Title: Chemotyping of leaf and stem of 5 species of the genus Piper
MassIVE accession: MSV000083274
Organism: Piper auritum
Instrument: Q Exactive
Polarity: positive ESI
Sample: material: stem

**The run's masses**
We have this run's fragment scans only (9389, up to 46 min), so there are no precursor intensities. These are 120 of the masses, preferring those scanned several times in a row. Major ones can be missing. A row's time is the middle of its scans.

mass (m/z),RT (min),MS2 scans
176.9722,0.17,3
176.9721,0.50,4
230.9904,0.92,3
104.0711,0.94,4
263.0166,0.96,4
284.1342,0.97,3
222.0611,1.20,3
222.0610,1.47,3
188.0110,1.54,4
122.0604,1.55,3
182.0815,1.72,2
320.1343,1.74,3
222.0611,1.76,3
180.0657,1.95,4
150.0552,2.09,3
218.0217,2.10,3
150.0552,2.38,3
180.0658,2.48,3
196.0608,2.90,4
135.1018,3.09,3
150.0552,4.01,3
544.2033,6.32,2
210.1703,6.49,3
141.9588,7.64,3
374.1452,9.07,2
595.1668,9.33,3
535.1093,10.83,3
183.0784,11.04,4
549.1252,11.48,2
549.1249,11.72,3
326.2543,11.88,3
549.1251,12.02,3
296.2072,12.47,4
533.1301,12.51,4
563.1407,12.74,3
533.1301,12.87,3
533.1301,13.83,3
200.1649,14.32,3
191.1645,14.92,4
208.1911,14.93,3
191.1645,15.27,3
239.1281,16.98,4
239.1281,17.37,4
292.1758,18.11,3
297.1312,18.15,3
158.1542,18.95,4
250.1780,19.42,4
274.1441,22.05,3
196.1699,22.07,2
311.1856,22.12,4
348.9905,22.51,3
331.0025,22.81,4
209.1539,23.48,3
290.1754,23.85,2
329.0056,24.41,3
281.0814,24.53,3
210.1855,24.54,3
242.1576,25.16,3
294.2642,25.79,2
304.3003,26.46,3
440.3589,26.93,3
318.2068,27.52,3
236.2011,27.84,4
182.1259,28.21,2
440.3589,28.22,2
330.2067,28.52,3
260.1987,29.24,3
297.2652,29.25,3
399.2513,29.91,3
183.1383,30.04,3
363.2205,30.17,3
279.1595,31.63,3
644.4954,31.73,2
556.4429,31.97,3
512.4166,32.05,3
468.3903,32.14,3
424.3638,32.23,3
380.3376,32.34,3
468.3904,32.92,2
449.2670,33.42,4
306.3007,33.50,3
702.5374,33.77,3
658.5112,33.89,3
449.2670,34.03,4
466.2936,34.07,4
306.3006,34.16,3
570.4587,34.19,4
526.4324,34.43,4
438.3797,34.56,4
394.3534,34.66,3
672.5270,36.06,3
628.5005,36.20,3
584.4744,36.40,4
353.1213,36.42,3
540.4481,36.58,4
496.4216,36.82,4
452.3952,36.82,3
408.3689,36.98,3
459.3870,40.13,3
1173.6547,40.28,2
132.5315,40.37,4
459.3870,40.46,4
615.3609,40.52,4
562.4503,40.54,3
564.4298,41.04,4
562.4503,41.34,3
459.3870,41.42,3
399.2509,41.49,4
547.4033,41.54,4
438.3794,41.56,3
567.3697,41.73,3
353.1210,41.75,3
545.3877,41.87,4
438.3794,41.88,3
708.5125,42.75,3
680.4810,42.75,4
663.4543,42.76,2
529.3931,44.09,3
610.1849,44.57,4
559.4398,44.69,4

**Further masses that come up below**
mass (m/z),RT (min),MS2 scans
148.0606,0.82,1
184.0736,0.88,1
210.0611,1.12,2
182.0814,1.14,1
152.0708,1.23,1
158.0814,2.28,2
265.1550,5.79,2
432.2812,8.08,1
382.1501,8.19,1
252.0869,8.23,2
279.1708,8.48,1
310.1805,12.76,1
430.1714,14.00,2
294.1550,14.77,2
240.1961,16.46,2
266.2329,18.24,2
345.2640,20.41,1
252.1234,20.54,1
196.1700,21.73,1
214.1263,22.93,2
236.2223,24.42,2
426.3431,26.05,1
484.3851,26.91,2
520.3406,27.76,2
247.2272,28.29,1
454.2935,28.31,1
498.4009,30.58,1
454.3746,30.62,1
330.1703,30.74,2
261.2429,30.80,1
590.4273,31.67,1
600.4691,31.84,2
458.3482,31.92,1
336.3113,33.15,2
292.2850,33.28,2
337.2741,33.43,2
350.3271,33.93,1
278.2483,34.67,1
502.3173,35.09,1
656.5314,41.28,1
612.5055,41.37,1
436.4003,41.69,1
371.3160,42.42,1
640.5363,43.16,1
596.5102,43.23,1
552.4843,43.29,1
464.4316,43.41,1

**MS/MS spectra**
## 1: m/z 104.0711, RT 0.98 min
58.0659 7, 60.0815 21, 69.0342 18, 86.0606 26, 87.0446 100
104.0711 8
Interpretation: [M+H]+, C4H9NO2, NCCCC(=O)O, gamma-Aminobutyric acid [level 2]

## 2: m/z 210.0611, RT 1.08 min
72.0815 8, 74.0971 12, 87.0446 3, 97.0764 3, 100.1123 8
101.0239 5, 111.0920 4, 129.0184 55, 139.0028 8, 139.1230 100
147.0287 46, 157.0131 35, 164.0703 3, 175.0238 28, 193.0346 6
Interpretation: Peaks explained: 157.0131 C6H5O5+, 147.0287 C5H7O5+, 129.0184 C5H5O4+. [M+NH4]+ of C6H8O7; best candidate, uncertain: Citric acid, O=C(O)CC(O)(CC(=O)O)C(=O)O.
Chance of each structure for C6H8O7 [M+NH4]+:
  Citric acid, O=C(O)CC(O)(CC(=O)O)C(=O)O: 0.57
  2-(dioxiran-3-ylmethyl)-2-hydroxybutanedioic acid, O=C(O)CC(O)(CC1OO1)C(=O)O: 0.08
  1-hydroxypropane-1,1,3-tricarboxylic acid, O=C(O)CCC(O)(C(=O)O)C(=O)O: 0.05
  2-[(3R)-3,5,5-trihydroxy-2-oxooxolan-3-yl]acetic acid, O=C(O)CC1(O)CC(O)(O)OC1=O: 0.04
  3,4,5,6-tetrahydroxy-3,4-dihydro-2H-pyran-2-carboxylic acid, O=C(O)C1OC(O)=C(O)C(O)C1O: 0.04
  other: 0.22

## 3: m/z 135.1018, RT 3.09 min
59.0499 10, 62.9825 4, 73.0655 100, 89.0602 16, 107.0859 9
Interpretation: Assigned product ions: 89.0602 C4H9O2+, 73.0655 C4H9O+, 59.0499 C3H7O+. Tentatively 2-(2-Ethoxyethoxy)ethanol, CCOCCOCCO or a related isomer (C6H14O3, [M+H]+).
Chance of each structure for C6H14O3 [M+H]+:
  2-(2-Ethoxyethoxy)ethanol, CCOCCOCCO: 0.47
  other: 0.53

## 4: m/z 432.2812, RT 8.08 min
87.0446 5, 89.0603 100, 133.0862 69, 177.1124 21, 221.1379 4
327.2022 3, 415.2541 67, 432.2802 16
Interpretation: Fragment formulas: 133.0862 C6H13O3+, 89.0603 C4H9O2+. Likely Nonaethylene glycol, OCCOCCOCCOCCOCCOCCOCCOCCOCCO (C18H38O10, [M+NH4]+).
Chance of each structure for C18H38O10 [M+NH4]+:
  Nonaethylene glycol, OCCOCCOCCOCCOCCOCCOCCOCCOCCO: 0.88
  other: 0.12

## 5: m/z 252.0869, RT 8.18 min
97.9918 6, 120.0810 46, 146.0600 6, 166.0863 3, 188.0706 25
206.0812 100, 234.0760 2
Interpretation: Fragments: 206.0812 C11H12NO3+, 188.0706 C11H10NO2+, 146.0600 C9H8NO+, 120.0810 C8H10N+. Likely n-carboxyacetyl-d-phenylalanine, O=C(O)CC(=O)NC(Cc1ccccc1)C(=O)O (C12H13NO5, [M+H]+).
Chance of each structure for C12H13NO5 [M+H]+:
  n-carboxyacetyl-d-phenylalanine, O=C(O)CC(=O)NC(Cc1ccccc1)C(=O)O: 0.75
  other: 0.25

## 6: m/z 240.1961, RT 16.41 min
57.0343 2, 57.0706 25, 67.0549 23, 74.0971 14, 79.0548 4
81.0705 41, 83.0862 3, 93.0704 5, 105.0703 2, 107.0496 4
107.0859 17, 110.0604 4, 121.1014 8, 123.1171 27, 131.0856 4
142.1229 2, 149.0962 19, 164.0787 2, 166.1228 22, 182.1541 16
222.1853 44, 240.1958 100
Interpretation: Assigned product ions: 222.1853 C14H24NO+, 81.0705 C6H9+. A weak lead: FA 10:2;O amide of isobutylamine, C14H25NO2, [M+H]+.

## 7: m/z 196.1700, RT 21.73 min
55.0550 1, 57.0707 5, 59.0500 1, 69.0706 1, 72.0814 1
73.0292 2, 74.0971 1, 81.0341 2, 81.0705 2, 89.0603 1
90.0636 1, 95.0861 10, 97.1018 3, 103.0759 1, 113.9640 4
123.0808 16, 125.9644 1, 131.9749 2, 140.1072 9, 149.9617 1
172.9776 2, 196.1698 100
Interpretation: Assigned ions: 140.1072 C8H14NO+, 123.0808 C8H11O+, 95.0861 C7H11+. A weak lead: FA 8:2 amide of isobutylamine, C12H21NO, [M+H]+.

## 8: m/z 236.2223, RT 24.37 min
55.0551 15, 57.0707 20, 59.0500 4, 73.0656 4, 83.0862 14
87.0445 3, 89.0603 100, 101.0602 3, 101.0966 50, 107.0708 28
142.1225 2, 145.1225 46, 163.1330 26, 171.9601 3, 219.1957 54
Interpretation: Likely 1-[2-(2-butoxyethoxy)ethoxy]butane, CCCCOCCOCCOCCCC (C12H26O3, [M+NH4]+).
Chance of each structure for C12H26O3 [M+NH4]+:
  1-[2-(2-butoxyethoxy)ethoxy]butane, CCCCOCCOCCOCCCC: 0.80
  other: 0.20

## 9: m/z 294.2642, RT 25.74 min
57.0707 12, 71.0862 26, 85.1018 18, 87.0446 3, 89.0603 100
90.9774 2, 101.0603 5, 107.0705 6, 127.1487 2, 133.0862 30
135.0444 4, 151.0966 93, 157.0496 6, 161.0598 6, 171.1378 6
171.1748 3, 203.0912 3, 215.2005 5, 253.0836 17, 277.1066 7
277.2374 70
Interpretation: Fragment formulas: 277.2374 C15H33O4+, 151.0966 C6H15O4+, 107.0705 C4H11O3+, 85.1018 C6H13+, 71.0862 C5H11+, 57.0707 C4H9+. [M+NH4]+ of C15H32O4; best candidate, uncertain: 2-[2-(2-nonoxyethoxy)ethoxy]ethanol, CCCCCCCCCOCCOCCOCCO.
Chance of each structure for C15H32O4 [M+NH4]+:
  2-[2-(2-nonoxyethoxy)ethoxy]ethanol, CCCCCCCCCOCCOCCOCCO: 0.64
  2-[2-[2-(7-methyloctoxy)ethoxy]ethoxy]ethanol, CC(C)CCCCCCOCCOCCOCCO: 0.04
  other: 0.32

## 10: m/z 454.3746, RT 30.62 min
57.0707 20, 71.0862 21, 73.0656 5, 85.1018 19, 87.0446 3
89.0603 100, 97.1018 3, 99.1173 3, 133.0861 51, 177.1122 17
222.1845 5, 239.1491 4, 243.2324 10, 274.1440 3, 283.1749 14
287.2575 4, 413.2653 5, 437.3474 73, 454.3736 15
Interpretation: Tentatively CCCCCCCCCCCOCCOCCOCCOCCOCCOCCO or a related isomer (C23H48O7, [M+NH4]+).

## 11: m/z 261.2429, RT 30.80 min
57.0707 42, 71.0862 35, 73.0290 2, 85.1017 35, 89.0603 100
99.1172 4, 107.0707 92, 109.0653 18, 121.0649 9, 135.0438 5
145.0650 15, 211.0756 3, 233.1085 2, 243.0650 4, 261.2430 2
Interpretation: [M+H]+ of C15H32O3; probably 2-(2-undecoxyethoxy)ethanol, CCCCCCCCCCCOCCOCCO or a near isomer.

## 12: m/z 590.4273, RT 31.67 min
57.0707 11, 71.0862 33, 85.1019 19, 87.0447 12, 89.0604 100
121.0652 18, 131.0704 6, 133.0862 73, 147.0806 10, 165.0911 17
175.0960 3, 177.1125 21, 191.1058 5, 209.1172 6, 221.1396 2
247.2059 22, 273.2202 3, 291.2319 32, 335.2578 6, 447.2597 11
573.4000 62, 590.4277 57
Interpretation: Tentatively CCCCCCCCCc1ccc(OCCOCCOCCOCCOCCOCCOCCOCCO)cc1 or a related isomer (C31H56O9, [M+NH4]+).
Chance of each structure for C31H56O9 [M+NH4]+:
  CCCCCCCCCc1ccc(OCCOCCOCCOCCOCCOCCOCCOCCO)cc1: 0.42
  CCCCCCC(C)(C)c1ccc(OCCOCCOCCOCCOCCOCCOCCOCCO)cc1: 0.07
  CCC(C)CCC(CC)c1ccc(OCCOCCOCCOCCOCCOCCOCCOCCO)cc1: 0.03
  other: 0.48

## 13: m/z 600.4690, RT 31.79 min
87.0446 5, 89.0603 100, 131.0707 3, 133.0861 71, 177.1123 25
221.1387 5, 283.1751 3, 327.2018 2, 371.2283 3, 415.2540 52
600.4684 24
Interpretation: [M+NH4]+ of C30H62O10; probably Polidocanol, CCCCCCCCCCCCOCCOCCOCCOCCOCCOCCOCCOCCOCCO or a near isomer.

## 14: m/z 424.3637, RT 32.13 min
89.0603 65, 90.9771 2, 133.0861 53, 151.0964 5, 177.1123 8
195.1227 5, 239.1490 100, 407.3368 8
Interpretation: [M+NH4]+ of C22H46O6; probably Laureth-5, CCCCCCCCCCCCOCCOCCOCCOCCOCCO or a near isomer.
Chance of each structure for C22H46O6 [M+NH4]+:
  Laureth-5, CCCCCCCCCCCCOCCOCCOCCOCCOCCO: 0.49
  CCCCCCCCCCC(C)OCCOCCOCCOCCOCCO: 0.17
  CCCCCCCCCC(CC)OCCOCCOCCOCCOCCO: 0.09
  CCCCCCCC(CCCC)OCCOCCOCCOCCOCCO: 0.04
  other: 0.21

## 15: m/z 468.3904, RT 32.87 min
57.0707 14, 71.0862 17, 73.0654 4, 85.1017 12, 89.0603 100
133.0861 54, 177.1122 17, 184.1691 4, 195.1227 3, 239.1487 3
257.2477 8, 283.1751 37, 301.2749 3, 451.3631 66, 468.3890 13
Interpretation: Fragment formulas: 451.3631 C24H51O7+, 283.1751 C12H27O7+, 71.0862 C5H11+. Tentatively Hexaethylene glycol monododecyl ether, CCCCCCCCCCCCOCCOCCOCCOCCOCCOCCO or a related isomer (C24H50O7, [M+NH4]+).

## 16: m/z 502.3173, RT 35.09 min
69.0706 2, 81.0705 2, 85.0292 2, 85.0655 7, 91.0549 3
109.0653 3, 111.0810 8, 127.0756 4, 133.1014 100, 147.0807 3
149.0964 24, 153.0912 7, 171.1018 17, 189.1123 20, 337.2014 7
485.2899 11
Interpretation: Fragment formulas: 149.0964 C10H13O+, 133.1014 C10H13+. [M+NH4]+ of C29H40O6; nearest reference CCCc1ccc(C2OC(C(O)CO)C3OC(c4ccc(CCC)cc4)OC(CCC)C3O2)cc1, or a close isomer.

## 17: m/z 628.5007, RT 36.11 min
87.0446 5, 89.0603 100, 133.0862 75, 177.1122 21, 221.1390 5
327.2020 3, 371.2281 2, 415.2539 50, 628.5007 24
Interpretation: Tentatively CCCCCCCCCCCCCCOCCOCCOCCOCCOCCOCCOCCOCCOCCO or a related isomer (C32H66O10, [M+NH4]+).

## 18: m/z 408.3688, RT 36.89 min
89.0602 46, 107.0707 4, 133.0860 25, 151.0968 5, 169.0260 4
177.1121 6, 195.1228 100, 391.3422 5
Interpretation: Fragments: 391.3422 C22H47O5+, 195.1228 C8H19O5+, 151.0968 C6H15O4+. Tentatively 2-[2-[2-(2-tetradecoxyethoxy)ethoxy]ethoxy]ethanol, CCCCCCCCCCCCCCOCCOCCOCCOCCO or a related isomer (C22H46O5, [M+NH4]+).

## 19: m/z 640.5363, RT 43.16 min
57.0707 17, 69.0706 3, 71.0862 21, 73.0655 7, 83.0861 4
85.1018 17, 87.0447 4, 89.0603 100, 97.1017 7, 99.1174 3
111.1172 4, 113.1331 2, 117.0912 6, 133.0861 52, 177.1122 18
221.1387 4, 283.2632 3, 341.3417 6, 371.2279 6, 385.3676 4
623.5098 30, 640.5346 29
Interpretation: Assigned ions: 623.5098 C34H71O9+, 71.0862 C5H11+. Tentatively CCCCCCCCCCCCCCCCCCOCCOCCOCCOCCOCCOCCOCCOCCO or a related isomer (C34H70O9, [M+NH4]+). Likely class: Organooxygen compounds.

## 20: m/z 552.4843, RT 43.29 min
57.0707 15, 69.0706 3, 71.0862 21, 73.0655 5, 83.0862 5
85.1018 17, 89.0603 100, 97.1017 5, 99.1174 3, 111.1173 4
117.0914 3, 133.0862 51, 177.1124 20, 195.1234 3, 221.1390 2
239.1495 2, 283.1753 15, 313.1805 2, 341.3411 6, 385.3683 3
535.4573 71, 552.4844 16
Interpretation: Peaks explained: 535.4573 C30H63O7+, 71.0862 C5H11+. Tentatively CCCCCCCCCCCCCCCCCCOCCOCCOCCOCCOCCOCCO or a related isomer (C30H62O7, [M+NH4]+).

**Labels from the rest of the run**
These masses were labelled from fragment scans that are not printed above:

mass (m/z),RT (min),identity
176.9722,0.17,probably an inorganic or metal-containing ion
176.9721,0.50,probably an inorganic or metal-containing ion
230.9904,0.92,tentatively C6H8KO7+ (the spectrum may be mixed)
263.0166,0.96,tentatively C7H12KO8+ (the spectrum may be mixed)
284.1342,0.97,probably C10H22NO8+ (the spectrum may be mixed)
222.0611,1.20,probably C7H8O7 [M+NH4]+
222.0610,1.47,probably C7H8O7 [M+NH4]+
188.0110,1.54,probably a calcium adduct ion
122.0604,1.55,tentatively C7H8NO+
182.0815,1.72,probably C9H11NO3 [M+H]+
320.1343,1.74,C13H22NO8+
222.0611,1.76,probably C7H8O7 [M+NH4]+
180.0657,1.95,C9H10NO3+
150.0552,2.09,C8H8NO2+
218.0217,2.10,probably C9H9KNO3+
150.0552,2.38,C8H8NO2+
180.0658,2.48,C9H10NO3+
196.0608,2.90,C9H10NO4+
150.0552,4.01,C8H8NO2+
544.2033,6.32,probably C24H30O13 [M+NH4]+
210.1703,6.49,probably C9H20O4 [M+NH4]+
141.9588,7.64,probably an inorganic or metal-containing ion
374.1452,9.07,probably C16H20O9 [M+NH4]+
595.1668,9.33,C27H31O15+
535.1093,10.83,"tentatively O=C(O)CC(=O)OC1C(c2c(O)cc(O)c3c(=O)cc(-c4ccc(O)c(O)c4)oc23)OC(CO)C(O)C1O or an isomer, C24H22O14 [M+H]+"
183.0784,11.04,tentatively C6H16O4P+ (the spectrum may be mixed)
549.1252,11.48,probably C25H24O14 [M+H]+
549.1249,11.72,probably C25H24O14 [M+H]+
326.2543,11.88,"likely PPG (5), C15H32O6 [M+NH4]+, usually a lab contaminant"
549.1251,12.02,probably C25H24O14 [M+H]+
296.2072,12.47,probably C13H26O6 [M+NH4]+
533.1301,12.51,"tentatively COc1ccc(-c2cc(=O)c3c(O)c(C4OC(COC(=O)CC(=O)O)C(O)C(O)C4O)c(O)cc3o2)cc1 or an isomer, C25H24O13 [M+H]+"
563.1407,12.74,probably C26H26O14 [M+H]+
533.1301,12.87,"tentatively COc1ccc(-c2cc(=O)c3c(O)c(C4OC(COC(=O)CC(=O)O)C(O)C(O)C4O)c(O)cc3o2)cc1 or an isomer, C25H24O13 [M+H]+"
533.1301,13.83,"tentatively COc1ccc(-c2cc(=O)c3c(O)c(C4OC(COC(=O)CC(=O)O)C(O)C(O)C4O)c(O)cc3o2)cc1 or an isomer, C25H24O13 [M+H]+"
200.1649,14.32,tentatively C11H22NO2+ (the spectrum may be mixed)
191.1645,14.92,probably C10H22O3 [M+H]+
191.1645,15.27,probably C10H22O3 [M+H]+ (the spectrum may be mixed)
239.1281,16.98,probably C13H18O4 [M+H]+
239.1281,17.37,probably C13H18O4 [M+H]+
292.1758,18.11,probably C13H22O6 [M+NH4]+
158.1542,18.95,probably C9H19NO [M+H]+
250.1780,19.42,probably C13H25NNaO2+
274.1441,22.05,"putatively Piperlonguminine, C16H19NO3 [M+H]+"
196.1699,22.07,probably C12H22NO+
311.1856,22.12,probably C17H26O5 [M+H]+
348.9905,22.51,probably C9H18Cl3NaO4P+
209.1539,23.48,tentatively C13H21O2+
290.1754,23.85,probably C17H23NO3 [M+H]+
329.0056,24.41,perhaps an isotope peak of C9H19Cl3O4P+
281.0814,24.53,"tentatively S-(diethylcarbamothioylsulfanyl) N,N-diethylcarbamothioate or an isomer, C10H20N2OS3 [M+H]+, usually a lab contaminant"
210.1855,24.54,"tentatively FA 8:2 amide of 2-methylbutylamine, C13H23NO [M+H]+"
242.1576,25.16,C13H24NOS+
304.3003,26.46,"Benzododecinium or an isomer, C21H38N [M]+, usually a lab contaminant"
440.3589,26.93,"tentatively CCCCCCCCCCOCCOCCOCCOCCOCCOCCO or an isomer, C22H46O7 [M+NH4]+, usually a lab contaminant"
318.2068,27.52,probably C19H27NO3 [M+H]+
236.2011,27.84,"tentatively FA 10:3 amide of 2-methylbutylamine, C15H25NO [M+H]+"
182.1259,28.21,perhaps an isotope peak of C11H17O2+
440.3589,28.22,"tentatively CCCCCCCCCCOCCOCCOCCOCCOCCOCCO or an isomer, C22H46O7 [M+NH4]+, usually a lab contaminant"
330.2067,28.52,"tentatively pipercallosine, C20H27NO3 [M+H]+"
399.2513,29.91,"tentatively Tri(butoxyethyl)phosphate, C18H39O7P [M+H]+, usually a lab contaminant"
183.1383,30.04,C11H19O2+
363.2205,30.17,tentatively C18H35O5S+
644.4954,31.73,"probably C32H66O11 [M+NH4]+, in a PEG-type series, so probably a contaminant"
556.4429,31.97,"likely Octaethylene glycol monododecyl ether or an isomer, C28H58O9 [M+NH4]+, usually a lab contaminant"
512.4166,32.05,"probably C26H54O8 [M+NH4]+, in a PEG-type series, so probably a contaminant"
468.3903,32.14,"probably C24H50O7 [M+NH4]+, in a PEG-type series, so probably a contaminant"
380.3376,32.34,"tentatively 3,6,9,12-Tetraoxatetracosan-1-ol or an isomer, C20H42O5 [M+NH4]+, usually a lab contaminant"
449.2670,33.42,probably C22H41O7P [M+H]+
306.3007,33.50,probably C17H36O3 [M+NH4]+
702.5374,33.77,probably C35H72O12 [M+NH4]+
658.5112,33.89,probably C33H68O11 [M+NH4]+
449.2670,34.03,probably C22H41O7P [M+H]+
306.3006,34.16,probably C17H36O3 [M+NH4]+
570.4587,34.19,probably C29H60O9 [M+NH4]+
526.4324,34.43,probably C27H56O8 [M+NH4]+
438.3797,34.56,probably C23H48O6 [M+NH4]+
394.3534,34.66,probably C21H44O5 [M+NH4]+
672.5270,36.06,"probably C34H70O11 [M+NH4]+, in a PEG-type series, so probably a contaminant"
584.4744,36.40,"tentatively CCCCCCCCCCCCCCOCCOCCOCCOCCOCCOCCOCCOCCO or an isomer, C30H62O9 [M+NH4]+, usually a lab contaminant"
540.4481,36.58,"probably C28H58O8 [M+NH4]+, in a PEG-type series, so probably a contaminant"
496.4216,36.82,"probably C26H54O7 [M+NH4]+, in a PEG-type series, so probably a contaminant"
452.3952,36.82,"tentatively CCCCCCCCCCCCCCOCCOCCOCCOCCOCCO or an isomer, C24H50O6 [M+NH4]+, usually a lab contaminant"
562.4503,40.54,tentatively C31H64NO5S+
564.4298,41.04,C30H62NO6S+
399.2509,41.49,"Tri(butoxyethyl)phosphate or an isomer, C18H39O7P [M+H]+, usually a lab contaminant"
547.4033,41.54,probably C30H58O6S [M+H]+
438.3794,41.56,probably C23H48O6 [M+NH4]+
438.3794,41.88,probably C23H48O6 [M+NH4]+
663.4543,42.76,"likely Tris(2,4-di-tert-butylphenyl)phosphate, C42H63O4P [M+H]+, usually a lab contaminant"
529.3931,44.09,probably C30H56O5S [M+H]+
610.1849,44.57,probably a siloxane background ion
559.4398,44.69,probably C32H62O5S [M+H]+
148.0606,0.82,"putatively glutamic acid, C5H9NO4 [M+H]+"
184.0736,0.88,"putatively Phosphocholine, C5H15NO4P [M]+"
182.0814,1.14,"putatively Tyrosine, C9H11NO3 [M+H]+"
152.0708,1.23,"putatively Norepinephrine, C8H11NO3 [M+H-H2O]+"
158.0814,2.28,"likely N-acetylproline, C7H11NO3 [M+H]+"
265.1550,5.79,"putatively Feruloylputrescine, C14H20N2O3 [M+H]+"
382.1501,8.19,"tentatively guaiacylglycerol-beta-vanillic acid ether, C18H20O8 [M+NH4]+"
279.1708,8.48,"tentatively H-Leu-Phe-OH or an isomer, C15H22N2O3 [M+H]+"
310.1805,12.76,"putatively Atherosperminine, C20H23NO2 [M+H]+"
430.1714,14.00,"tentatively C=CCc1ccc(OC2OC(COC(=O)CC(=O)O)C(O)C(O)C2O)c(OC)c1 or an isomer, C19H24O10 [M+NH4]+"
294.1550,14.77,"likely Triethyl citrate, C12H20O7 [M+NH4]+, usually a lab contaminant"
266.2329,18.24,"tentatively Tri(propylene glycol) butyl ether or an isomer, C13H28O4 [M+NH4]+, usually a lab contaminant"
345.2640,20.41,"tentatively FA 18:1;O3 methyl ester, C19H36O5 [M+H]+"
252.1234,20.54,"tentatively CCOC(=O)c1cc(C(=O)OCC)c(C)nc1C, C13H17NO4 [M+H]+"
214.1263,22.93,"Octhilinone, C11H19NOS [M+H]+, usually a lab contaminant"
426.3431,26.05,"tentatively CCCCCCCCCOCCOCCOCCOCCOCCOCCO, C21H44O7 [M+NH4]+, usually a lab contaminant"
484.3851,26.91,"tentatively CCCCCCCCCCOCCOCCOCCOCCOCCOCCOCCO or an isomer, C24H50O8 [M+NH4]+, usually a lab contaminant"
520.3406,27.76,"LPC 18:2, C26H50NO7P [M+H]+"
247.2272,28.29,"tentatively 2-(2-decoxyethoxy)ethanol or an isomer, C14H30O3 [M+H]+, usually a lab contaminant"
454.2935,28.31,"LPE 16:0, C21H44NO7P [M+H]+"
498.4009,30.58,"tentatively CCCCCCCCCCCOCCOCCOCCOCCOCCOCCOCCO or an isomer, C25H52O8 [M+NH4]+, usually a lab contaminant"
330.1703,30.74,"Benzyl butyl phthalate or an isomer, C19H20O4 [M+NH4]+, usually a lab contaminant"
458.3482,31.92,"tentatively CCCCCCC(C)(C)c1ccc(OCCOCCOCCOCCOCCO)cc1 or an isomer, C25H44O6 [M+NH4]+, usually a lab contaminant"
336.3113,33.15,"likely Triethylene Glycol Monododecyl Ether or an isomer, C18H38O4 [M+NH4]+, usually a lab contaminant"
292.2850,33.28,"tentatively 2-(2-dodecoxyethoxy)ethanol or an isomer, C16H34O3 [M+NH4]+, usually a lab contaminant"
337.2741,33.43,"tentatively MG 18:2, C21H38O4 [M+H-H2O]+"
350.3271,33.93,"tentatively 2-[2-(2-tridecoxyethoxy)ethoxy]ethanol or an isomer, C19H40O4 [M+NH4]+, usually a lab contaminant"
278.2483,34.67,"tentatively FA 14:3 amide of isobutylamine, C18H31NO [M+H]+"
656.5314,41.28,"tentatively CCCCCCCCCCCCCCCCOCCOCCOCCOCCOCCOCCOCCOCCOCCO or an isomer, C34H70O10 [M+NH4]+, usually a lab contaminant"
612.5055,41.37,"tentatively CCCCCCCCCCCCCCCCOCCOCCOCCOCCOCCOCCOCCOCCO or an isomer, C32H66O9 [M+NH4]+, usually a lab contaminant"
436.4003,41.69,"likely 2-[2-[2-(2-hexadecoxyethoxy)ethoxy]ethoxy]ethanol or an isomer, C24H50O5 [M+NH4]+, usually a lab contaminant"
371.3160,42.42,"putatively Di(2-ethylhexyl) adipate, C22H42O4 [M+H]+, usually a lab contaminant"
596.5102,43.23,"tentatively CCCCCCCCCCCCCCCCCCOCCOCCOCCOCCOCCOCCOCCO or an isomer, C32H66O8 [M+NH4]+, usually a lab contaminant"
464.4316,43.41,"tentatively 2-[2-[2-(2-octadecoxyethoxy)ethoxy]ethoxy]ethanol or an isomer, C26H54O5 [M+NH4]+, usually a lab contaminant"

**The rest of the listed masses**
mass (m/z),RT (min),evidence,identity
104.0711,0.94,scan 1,"putatively gamma-Aminobutyric acid, C4H9NO2 [M+H]+"
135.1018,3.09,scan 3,"tentatively 2-(2-Ethoxyethoxy)ethanol or an isomer, C6H14O3 [M+H]+, usually a lab contaminant"
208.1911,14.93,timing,probably [M+NH4]+ of the molecule that gives 191.1645 (C10H22O3)
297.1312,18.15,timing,probably [M+Na]+ of the molecule that gives 292.1758 (C13H22O6)
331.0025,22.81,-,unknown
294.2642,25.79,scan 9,"tentatively 2-[2-(2-nonoxyethoxy)ethoxy]ethanol, C15H32O4 [M+NH4]+, usually a lab contaminant"
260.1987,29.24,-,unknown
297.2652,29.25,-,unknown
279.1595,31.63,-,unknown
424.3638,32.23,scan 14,"likely Laureth-5 or an isomer, C22H46O6 [M+NH4]+, usually a lab contaminant"
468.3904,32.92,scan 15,"tentatively Hexaethylene glycol monododecyl ether or an isomer, C24H50O7 [M+NH4]+, usually a lab contaminant"
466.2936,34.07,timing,probably [M+NH4]+ of the molecule that gives 449.2670 (C22H41O7P)
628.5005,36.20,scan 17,"tentatively CCCCCCCCCCCCCCOCCOCCOCCOCCOCCOCCOCCOCCOCCO or an isomer, C32H66O10 [M+NH4]+, usually a lab contaminant"
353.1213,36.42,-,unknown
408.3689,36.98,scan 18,"tentatively 2-[2-[2-(2-tetradecoxyethoxy)ethoxy]ethoxy]ethanol or an isomer, C22H46O5 [M+NH4]+, usually a lab contaminant"
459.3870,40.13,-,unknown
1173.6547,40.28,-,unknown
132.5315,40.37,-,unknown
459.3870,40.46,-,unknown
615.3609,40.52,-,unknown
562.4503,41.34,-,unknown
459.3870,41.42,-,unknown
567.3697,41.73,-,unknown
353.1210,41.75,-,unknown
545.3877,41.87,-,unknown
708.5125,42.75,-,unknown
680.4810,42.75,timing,"probably [M+NH4]+ of the molecule that gives 663.4543 (likely Tris(2,4-di-tert-butylphenyl)phosphate), usually a lab contaminant"
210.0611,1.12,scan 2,"tentatively Citric acid, C6H8O7 [M+NH4]+"
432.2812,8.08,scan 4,"likely Nonaethylene glycol, C18H38O10 [M+NH4]+, usually a lab contaminant"
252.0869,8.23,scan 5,"likely n-carboxyacetyl-d-phenylalanine, C12H13NO5 [M+H]+"
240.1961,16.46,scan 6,"tentatively FA 10:2;O amide of isobutylamine, C14H25NO2 [M+H]+"
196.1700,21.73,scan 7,"tentatively FA 8:2 amide of isobutylamine, C12H21NO [M+H]+"
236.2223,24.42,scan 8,"likely 1-[2-(2-butoxyethoxy)ethoxy]butane, C12H26O3 [M+NH4]+, usually a lab contaminant"
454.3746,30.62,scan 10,"tentatively CCCCCCCCCCCOCCOCCOCCOCCOCCOCCO or an isomer, C23H48O7 [M+NH4]+, usually a lab contaminant"
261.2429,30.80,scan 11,"likely 2-(2-undecoxyethoxy)ethanol or an isomer, C15H32O3 [M+H]+, usually a lab contaminant"
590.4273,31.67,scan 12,"tentatively CCCCCCCCCc1ccc(OCCOCCOCCOCCOCCOCCOCCOCCO)cc1 or an isomer, C31H56O9 [M+NH4]+, usually a lab contaminant"
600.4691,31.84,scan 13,"likely Polidocanol or an isomer, C30H62O10 [M+NH4]+, usually a lab contaminant"
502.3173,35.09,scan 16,"tentatively CCCc1ccc(C2OC(C(O)CO)C3OC(c4ccc(CCC)cc4)OC(CCC)C3O2)cc1 or an isomer, C29H40O6 [M+NH4]+"
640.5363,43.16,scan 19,"tentatively CCCCCCCCCCCCCCCCCCOCCOCCOCCOCCOCCOCCOCCOCCO or an isomer, C34H70O9 [M+NH4]+, usually a lab contaminant"
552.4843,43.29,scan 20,"tentatively CCCCCCCCCCCCCCCCCCOCCOCCOCCOCCOCCOCCO or an isomer, C30H62O7 [M+NH4]+, usually a lab contaminant"

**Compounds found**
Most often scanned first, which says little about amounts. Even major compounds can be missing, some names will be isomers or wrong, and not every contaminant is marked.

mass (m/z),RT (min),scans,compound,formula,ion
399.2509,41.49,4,"Tri(butoxyethyl)phosphate or an isomer, usually a lab contaminant",C18H39O7P,[M+H]+
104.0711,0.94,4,putatively gamma-Aminobutyric acid,C4H9NO2,[M+H]+
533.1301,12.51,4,tentatively COc1ccc(-c2cc(=O)c3c(O)c(C4OC(COC(=O)CC(=O)O)C(O)C(O)C4O)c(O)cc3o2)cc1 or an isomer,C25H24O13,[M+H]+
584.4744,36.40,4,"tentatively CCCCCCCCCCCCCCOCCOCCOCCOCCOCCOCCOCCOCCO or an isomer, usually a lab contaminant",C30H62O9,[M+NH4]+
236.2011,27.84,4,tentatively FA 10:3 amide of 2-methylbutylamine,C15H25NO,[M+H]+
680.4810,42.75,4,"likely Tris(2,4-di-tert-butylphenyl)phosphate, usually a lab contaminant",C42H63O4P,probably [M+NH4]+
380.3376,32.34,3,"tentatively 3,6,9,12-Tetraoxatetracosan-1-ol or an isomer, usually a lab contaminant",C20H42O5,[M+NH4]+
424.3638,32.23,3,"likely Laureth-5 or an isomer, usually a lab contaminant",C22H46O6,[M+NH4]+
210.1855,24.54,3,tentatively FA 8:2 amide of 2-methylbutylamine,C13H23NO,[M+H]+
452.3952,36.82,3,"tentatively CCCCCCCCCCCCCCOCCOCCOCCOCCOCCO or an isomer, usually a lab contaminant",C24H50O6,[M+NH4]+
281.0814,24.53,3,"tentatively S-(diethylcarbamothioylsulfanyl) N,N-diethylcarbamothioate or an isomer, usually a lab contaminant",C10H20N2OS3,[M+H]+
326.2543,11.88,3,"likely PPG (5), usually a lab contaminant",C15H32O6,[M+NH4]+
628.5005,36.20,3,"tentatively CCCCCCCCCCCCCCOCCOCCOCCOCCOCCOCCOCCOCCOCCO or an isomer, usually a lab contaminant",C32H66O10,[M+NH4]+
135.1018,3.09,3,"tentatively 2-(2-Ethoxyethoxy)ethanol or an isomer, usually a lab contaminant",C6H14O3,[M+H]+
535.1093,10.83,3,tentatively O=C(O)CC(=O)OC1C(c2c(O)cc(O)c3c(=O)cc(-c4ccc(O)c(O)c4)oc23)OC(CO)C(O)C1O or an isomer,C24H22O14,[M+H]+
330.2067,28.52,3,tentatively pipercallosine,C20H27NO3,[M+H]+
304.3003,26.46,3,"Benzododecinium or an isomer, usually a lab contaminant",C21H38N,[M]+
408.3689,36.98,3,"tentatively 2-[2-[2-(2-tetradecoxyethoxy)ethoxy]ethoxy]ethanol or an isomer, usually a lab contaminant",C22H46O5,[M+NH4]+
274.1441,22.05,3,putatively Piperlonguminine,C16H19NO3,[M+H]+
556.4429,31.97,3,"likely Octaethylene glycol monododecyl ether or an isomer, usually a lab contaminant",C28H58O9,[M+NH4]+
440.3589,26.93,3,"tentatively CCCCCCCCCCOCCOCCOCCOCCOCCOCCO or an isomer, usually a lab contaminant",C22H46O7,[M+NH4]+
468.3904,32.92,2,"tentatively Hexaethylene glycol monododecyl ether or an isomer, usually a lab contaminant",C24H50O7,[M+NH4]+
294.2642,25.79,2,"tentatively 2-[2-(2-nonoxyethoxy)ethoxy]ethanol, usually a lab contaminant",C15H32O4,[M+NH4]+
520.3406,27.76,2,LPC 18:2,C26H50NO7P,[M+H]+
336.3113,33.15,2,"likely Triethylene Glycol Monododecyl Ether or an isomer, usually a lab contaminant",C18H38O4,[M+NH4]+
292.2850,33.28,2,"tentatively 2-(2-dodecoxyethoxy)ethanol or an isomer, usually a lab contaminant",C16H34O3,[M+NH4]+
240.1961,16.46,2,tentatively FA 10:2;O amide of isobutylamine,C14H25NO2,[M+H]+
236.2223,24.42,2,"likely 1-[2-(2-butoxyethoxy)ethoxy]butane, usually a lab contaminant",C12H26O3,[M+NH4]+
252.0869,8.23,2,likely n-carboxyacetyl-d-phenylalanine,C12H13NO5,[M+H]+
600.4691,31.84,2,"likely Polidocanol or an isomer, usually a lab contaminant",C30H62O10,[M+NH4]+
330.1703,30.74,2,"Benzyl butyl phthalate or an isomer, usually a lab contaminant",C19H20O4,[M+NH4]+
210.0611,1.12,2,tentatively Citric acid,C6H8O7,[M+NH4]+
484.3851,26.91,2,"tentatively CCCCCCCCCCOCCOCCOCCOCCOCCOCCOCCO or an isomer, usually a lab contaminant",C24H50O8,[M+NH4]+
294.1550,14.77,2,"likely Triethyl citrate, usually a lab contaminant",C12H20O7,[M+NH4]+
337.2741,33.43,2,tentatively MG 18:2,C21H38O4,[M+H-H2O]+
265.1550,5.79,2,putatively Feruloylputrescine,C14H20N2O3,[M+H]+
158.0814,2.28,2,likely N-acetylproline,C7H11NO3,[M+H]+
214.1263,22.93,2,"Octhilinone, usually a lab contaminant",C11H19NOS,[M+H]+
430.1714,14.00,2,tentatively C=CCc1ccc(OC2OC(COC(=O)CC(=O)O)C(O)C(O)C2O)c(OC)c1 or an isomer,C19H24O10,[M+NH4]+
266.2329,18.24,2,"tentatively Tri(propylene glycol) butyl ether or an isomer, usually a lab contaminant",C13H28O4,[M+NH4]+
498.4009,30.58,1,"tentatively CCCCCCCCCCCOCCOCCOCCOCCOCCOCCOCCO or an isomer, usually a lab contaminant",C25H52O8,[M+NH4]+
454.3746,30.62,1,"tentatively CCCCCCCCCCCOCCOCCOCCOCCOCCOCCO or an isomer, usually a lab contaminant",C23H48O7,[M+NH4]+
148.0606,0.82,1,putatively glutamic acid,C5H9NO4,[M+H]+
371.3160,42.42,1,"putatively Di(2-ethylhexyl) adipate, usually a lab contaminant",C22H42O4,[M+H]+
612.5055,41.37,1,"tentatively CCCCCCCCCCCCCCCCOCCOCCOCCOCCOCCOCCOCCOCCO or an isomer, usually a lab contaminant",C32H66O9,[M+NH4]+
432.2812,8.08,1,"likely Nonaethylene glycol, usually a lab contaminant",C18H38O10,[M+NH4]+
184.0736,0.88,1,putatively Phosphocholine,C5H15NO4P,[M]+
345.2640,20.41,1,tentatively FA 18:1;O3 methyl ester,C19H36O5,[M+H]+
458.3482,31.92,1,"tentatively CCCCCCC(C)(C)c1ccc(OCCOCCOCCOCCOCCO)cc1 or an isomer, usually a lab contaminant",C25H44O6,[M+NH4]+
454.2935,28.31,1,LPE 16:0,C21H44NO7P,[M+H]+
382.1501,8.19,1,tentatively guaiacylglycerol-beta-vanillic acid ether,C18H20O8,[M+NH4]+
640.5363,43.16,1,"tentatively CCCCCCCCCCCCCCCCCCOCCOCCOCCOCCOCCOCCOCCOCCO or an isomer, usually a lab contaminant",C34H70O9,[M+NH4]+
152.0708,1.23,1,putatively Norepinephrine,C8H11NO3,[M+H-H2O]+
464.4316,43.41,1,"tentatively 2-[2-[2-(2-octadecoxyethoxy)ethoxy]ethoxy]ethanol or an isomer, usually a lab contaminant",C26H54O5,[M+NH4]+
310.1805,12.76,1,putatively Atherosperminine,C20H23NO2,[M+H]+
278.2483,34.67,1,tentatively FA 14:3 amide of isobutylamine,C18H31NO,[M+H]+
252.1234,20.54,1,tentatively CCOC(=O)c1cc(C(=O)OCC)c(C)nc1C,C13H17NO4,[M+H]+
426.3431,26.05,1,"tentatively CCCCCCCCCOCCOCCOCCOCCOCCOCCO, usually a lab contaminant",C21H44O7,[M+NH4]+
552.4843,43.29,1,"tentatively CCCCCCCCCCCCCCCCCCOCCOCCOCCOCCOCCOCCO or an isomer, usually a lab contaminant",C30H62O7,[M+NH4]+
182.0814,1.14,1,putatively Tyrosine,C9H11NO3,[M+H]+
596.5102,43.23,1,"tentatively CCCCCCCCCCCCCCCCCCOCCOCCOCCOCCOCCOCCOCCO or an isomer, usually a lab contaminant",C32H66O8,[M+NH4]+
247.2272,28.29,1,"tentatively 2-(2-decoxyethoxy)ethanol or an isomer, usually a lab contaminant",C14H30O3,[M+H]+
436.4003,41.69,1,"likely 2-[2-[2-(2-hexadecoxyethoxy)ethoxy]ethoxy]ethanol or an isomer, usually a lab contaminant",C24H50O5,[M+NH4]+
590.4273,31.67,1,"tentatively CCCCCCCCCc1ccc(OCCOCCOCCOCCOCCOCCOCCOCCO)cc1 or an isomer, usually a lab contaminant",C31H56O9,[M+NH4]+
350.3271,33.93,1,"tentatively 2-[2-(2-tridecoxyethoxy)ethoxy]ethanol or an isomer, usually a lab contaminant",C19H40O4,[M+NH4]+
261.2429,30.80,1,"likely 2-(2-undecoxyethoxy)ethanol or an isomer, usually a lab contaminant",C15H32O3,[M+H]+
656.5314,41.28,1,"tentatively CCCCCCCCCCCCCCCCOCCOCCOCCOCCOCCOCCOCCOCCOCCO or an isomer, usually a lab contaminant",C34H70O10,[M+NH4]+
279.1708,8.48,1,tentatively H-Leu-Phe-OH or an isomer,C15H22N2O3,[M+H]+
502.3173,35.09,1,tentatively CCCc1ccc(C2OC(C(O)CO)C3OC(c4ccc(CCC)cc4)OC(CCC)C3O2)cc1 or an isomer,C29H40O6,[M+NH4]+
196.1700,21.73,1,tentatively FA 8:2 amide of isobutylamine,C12H21NO,[M+H]+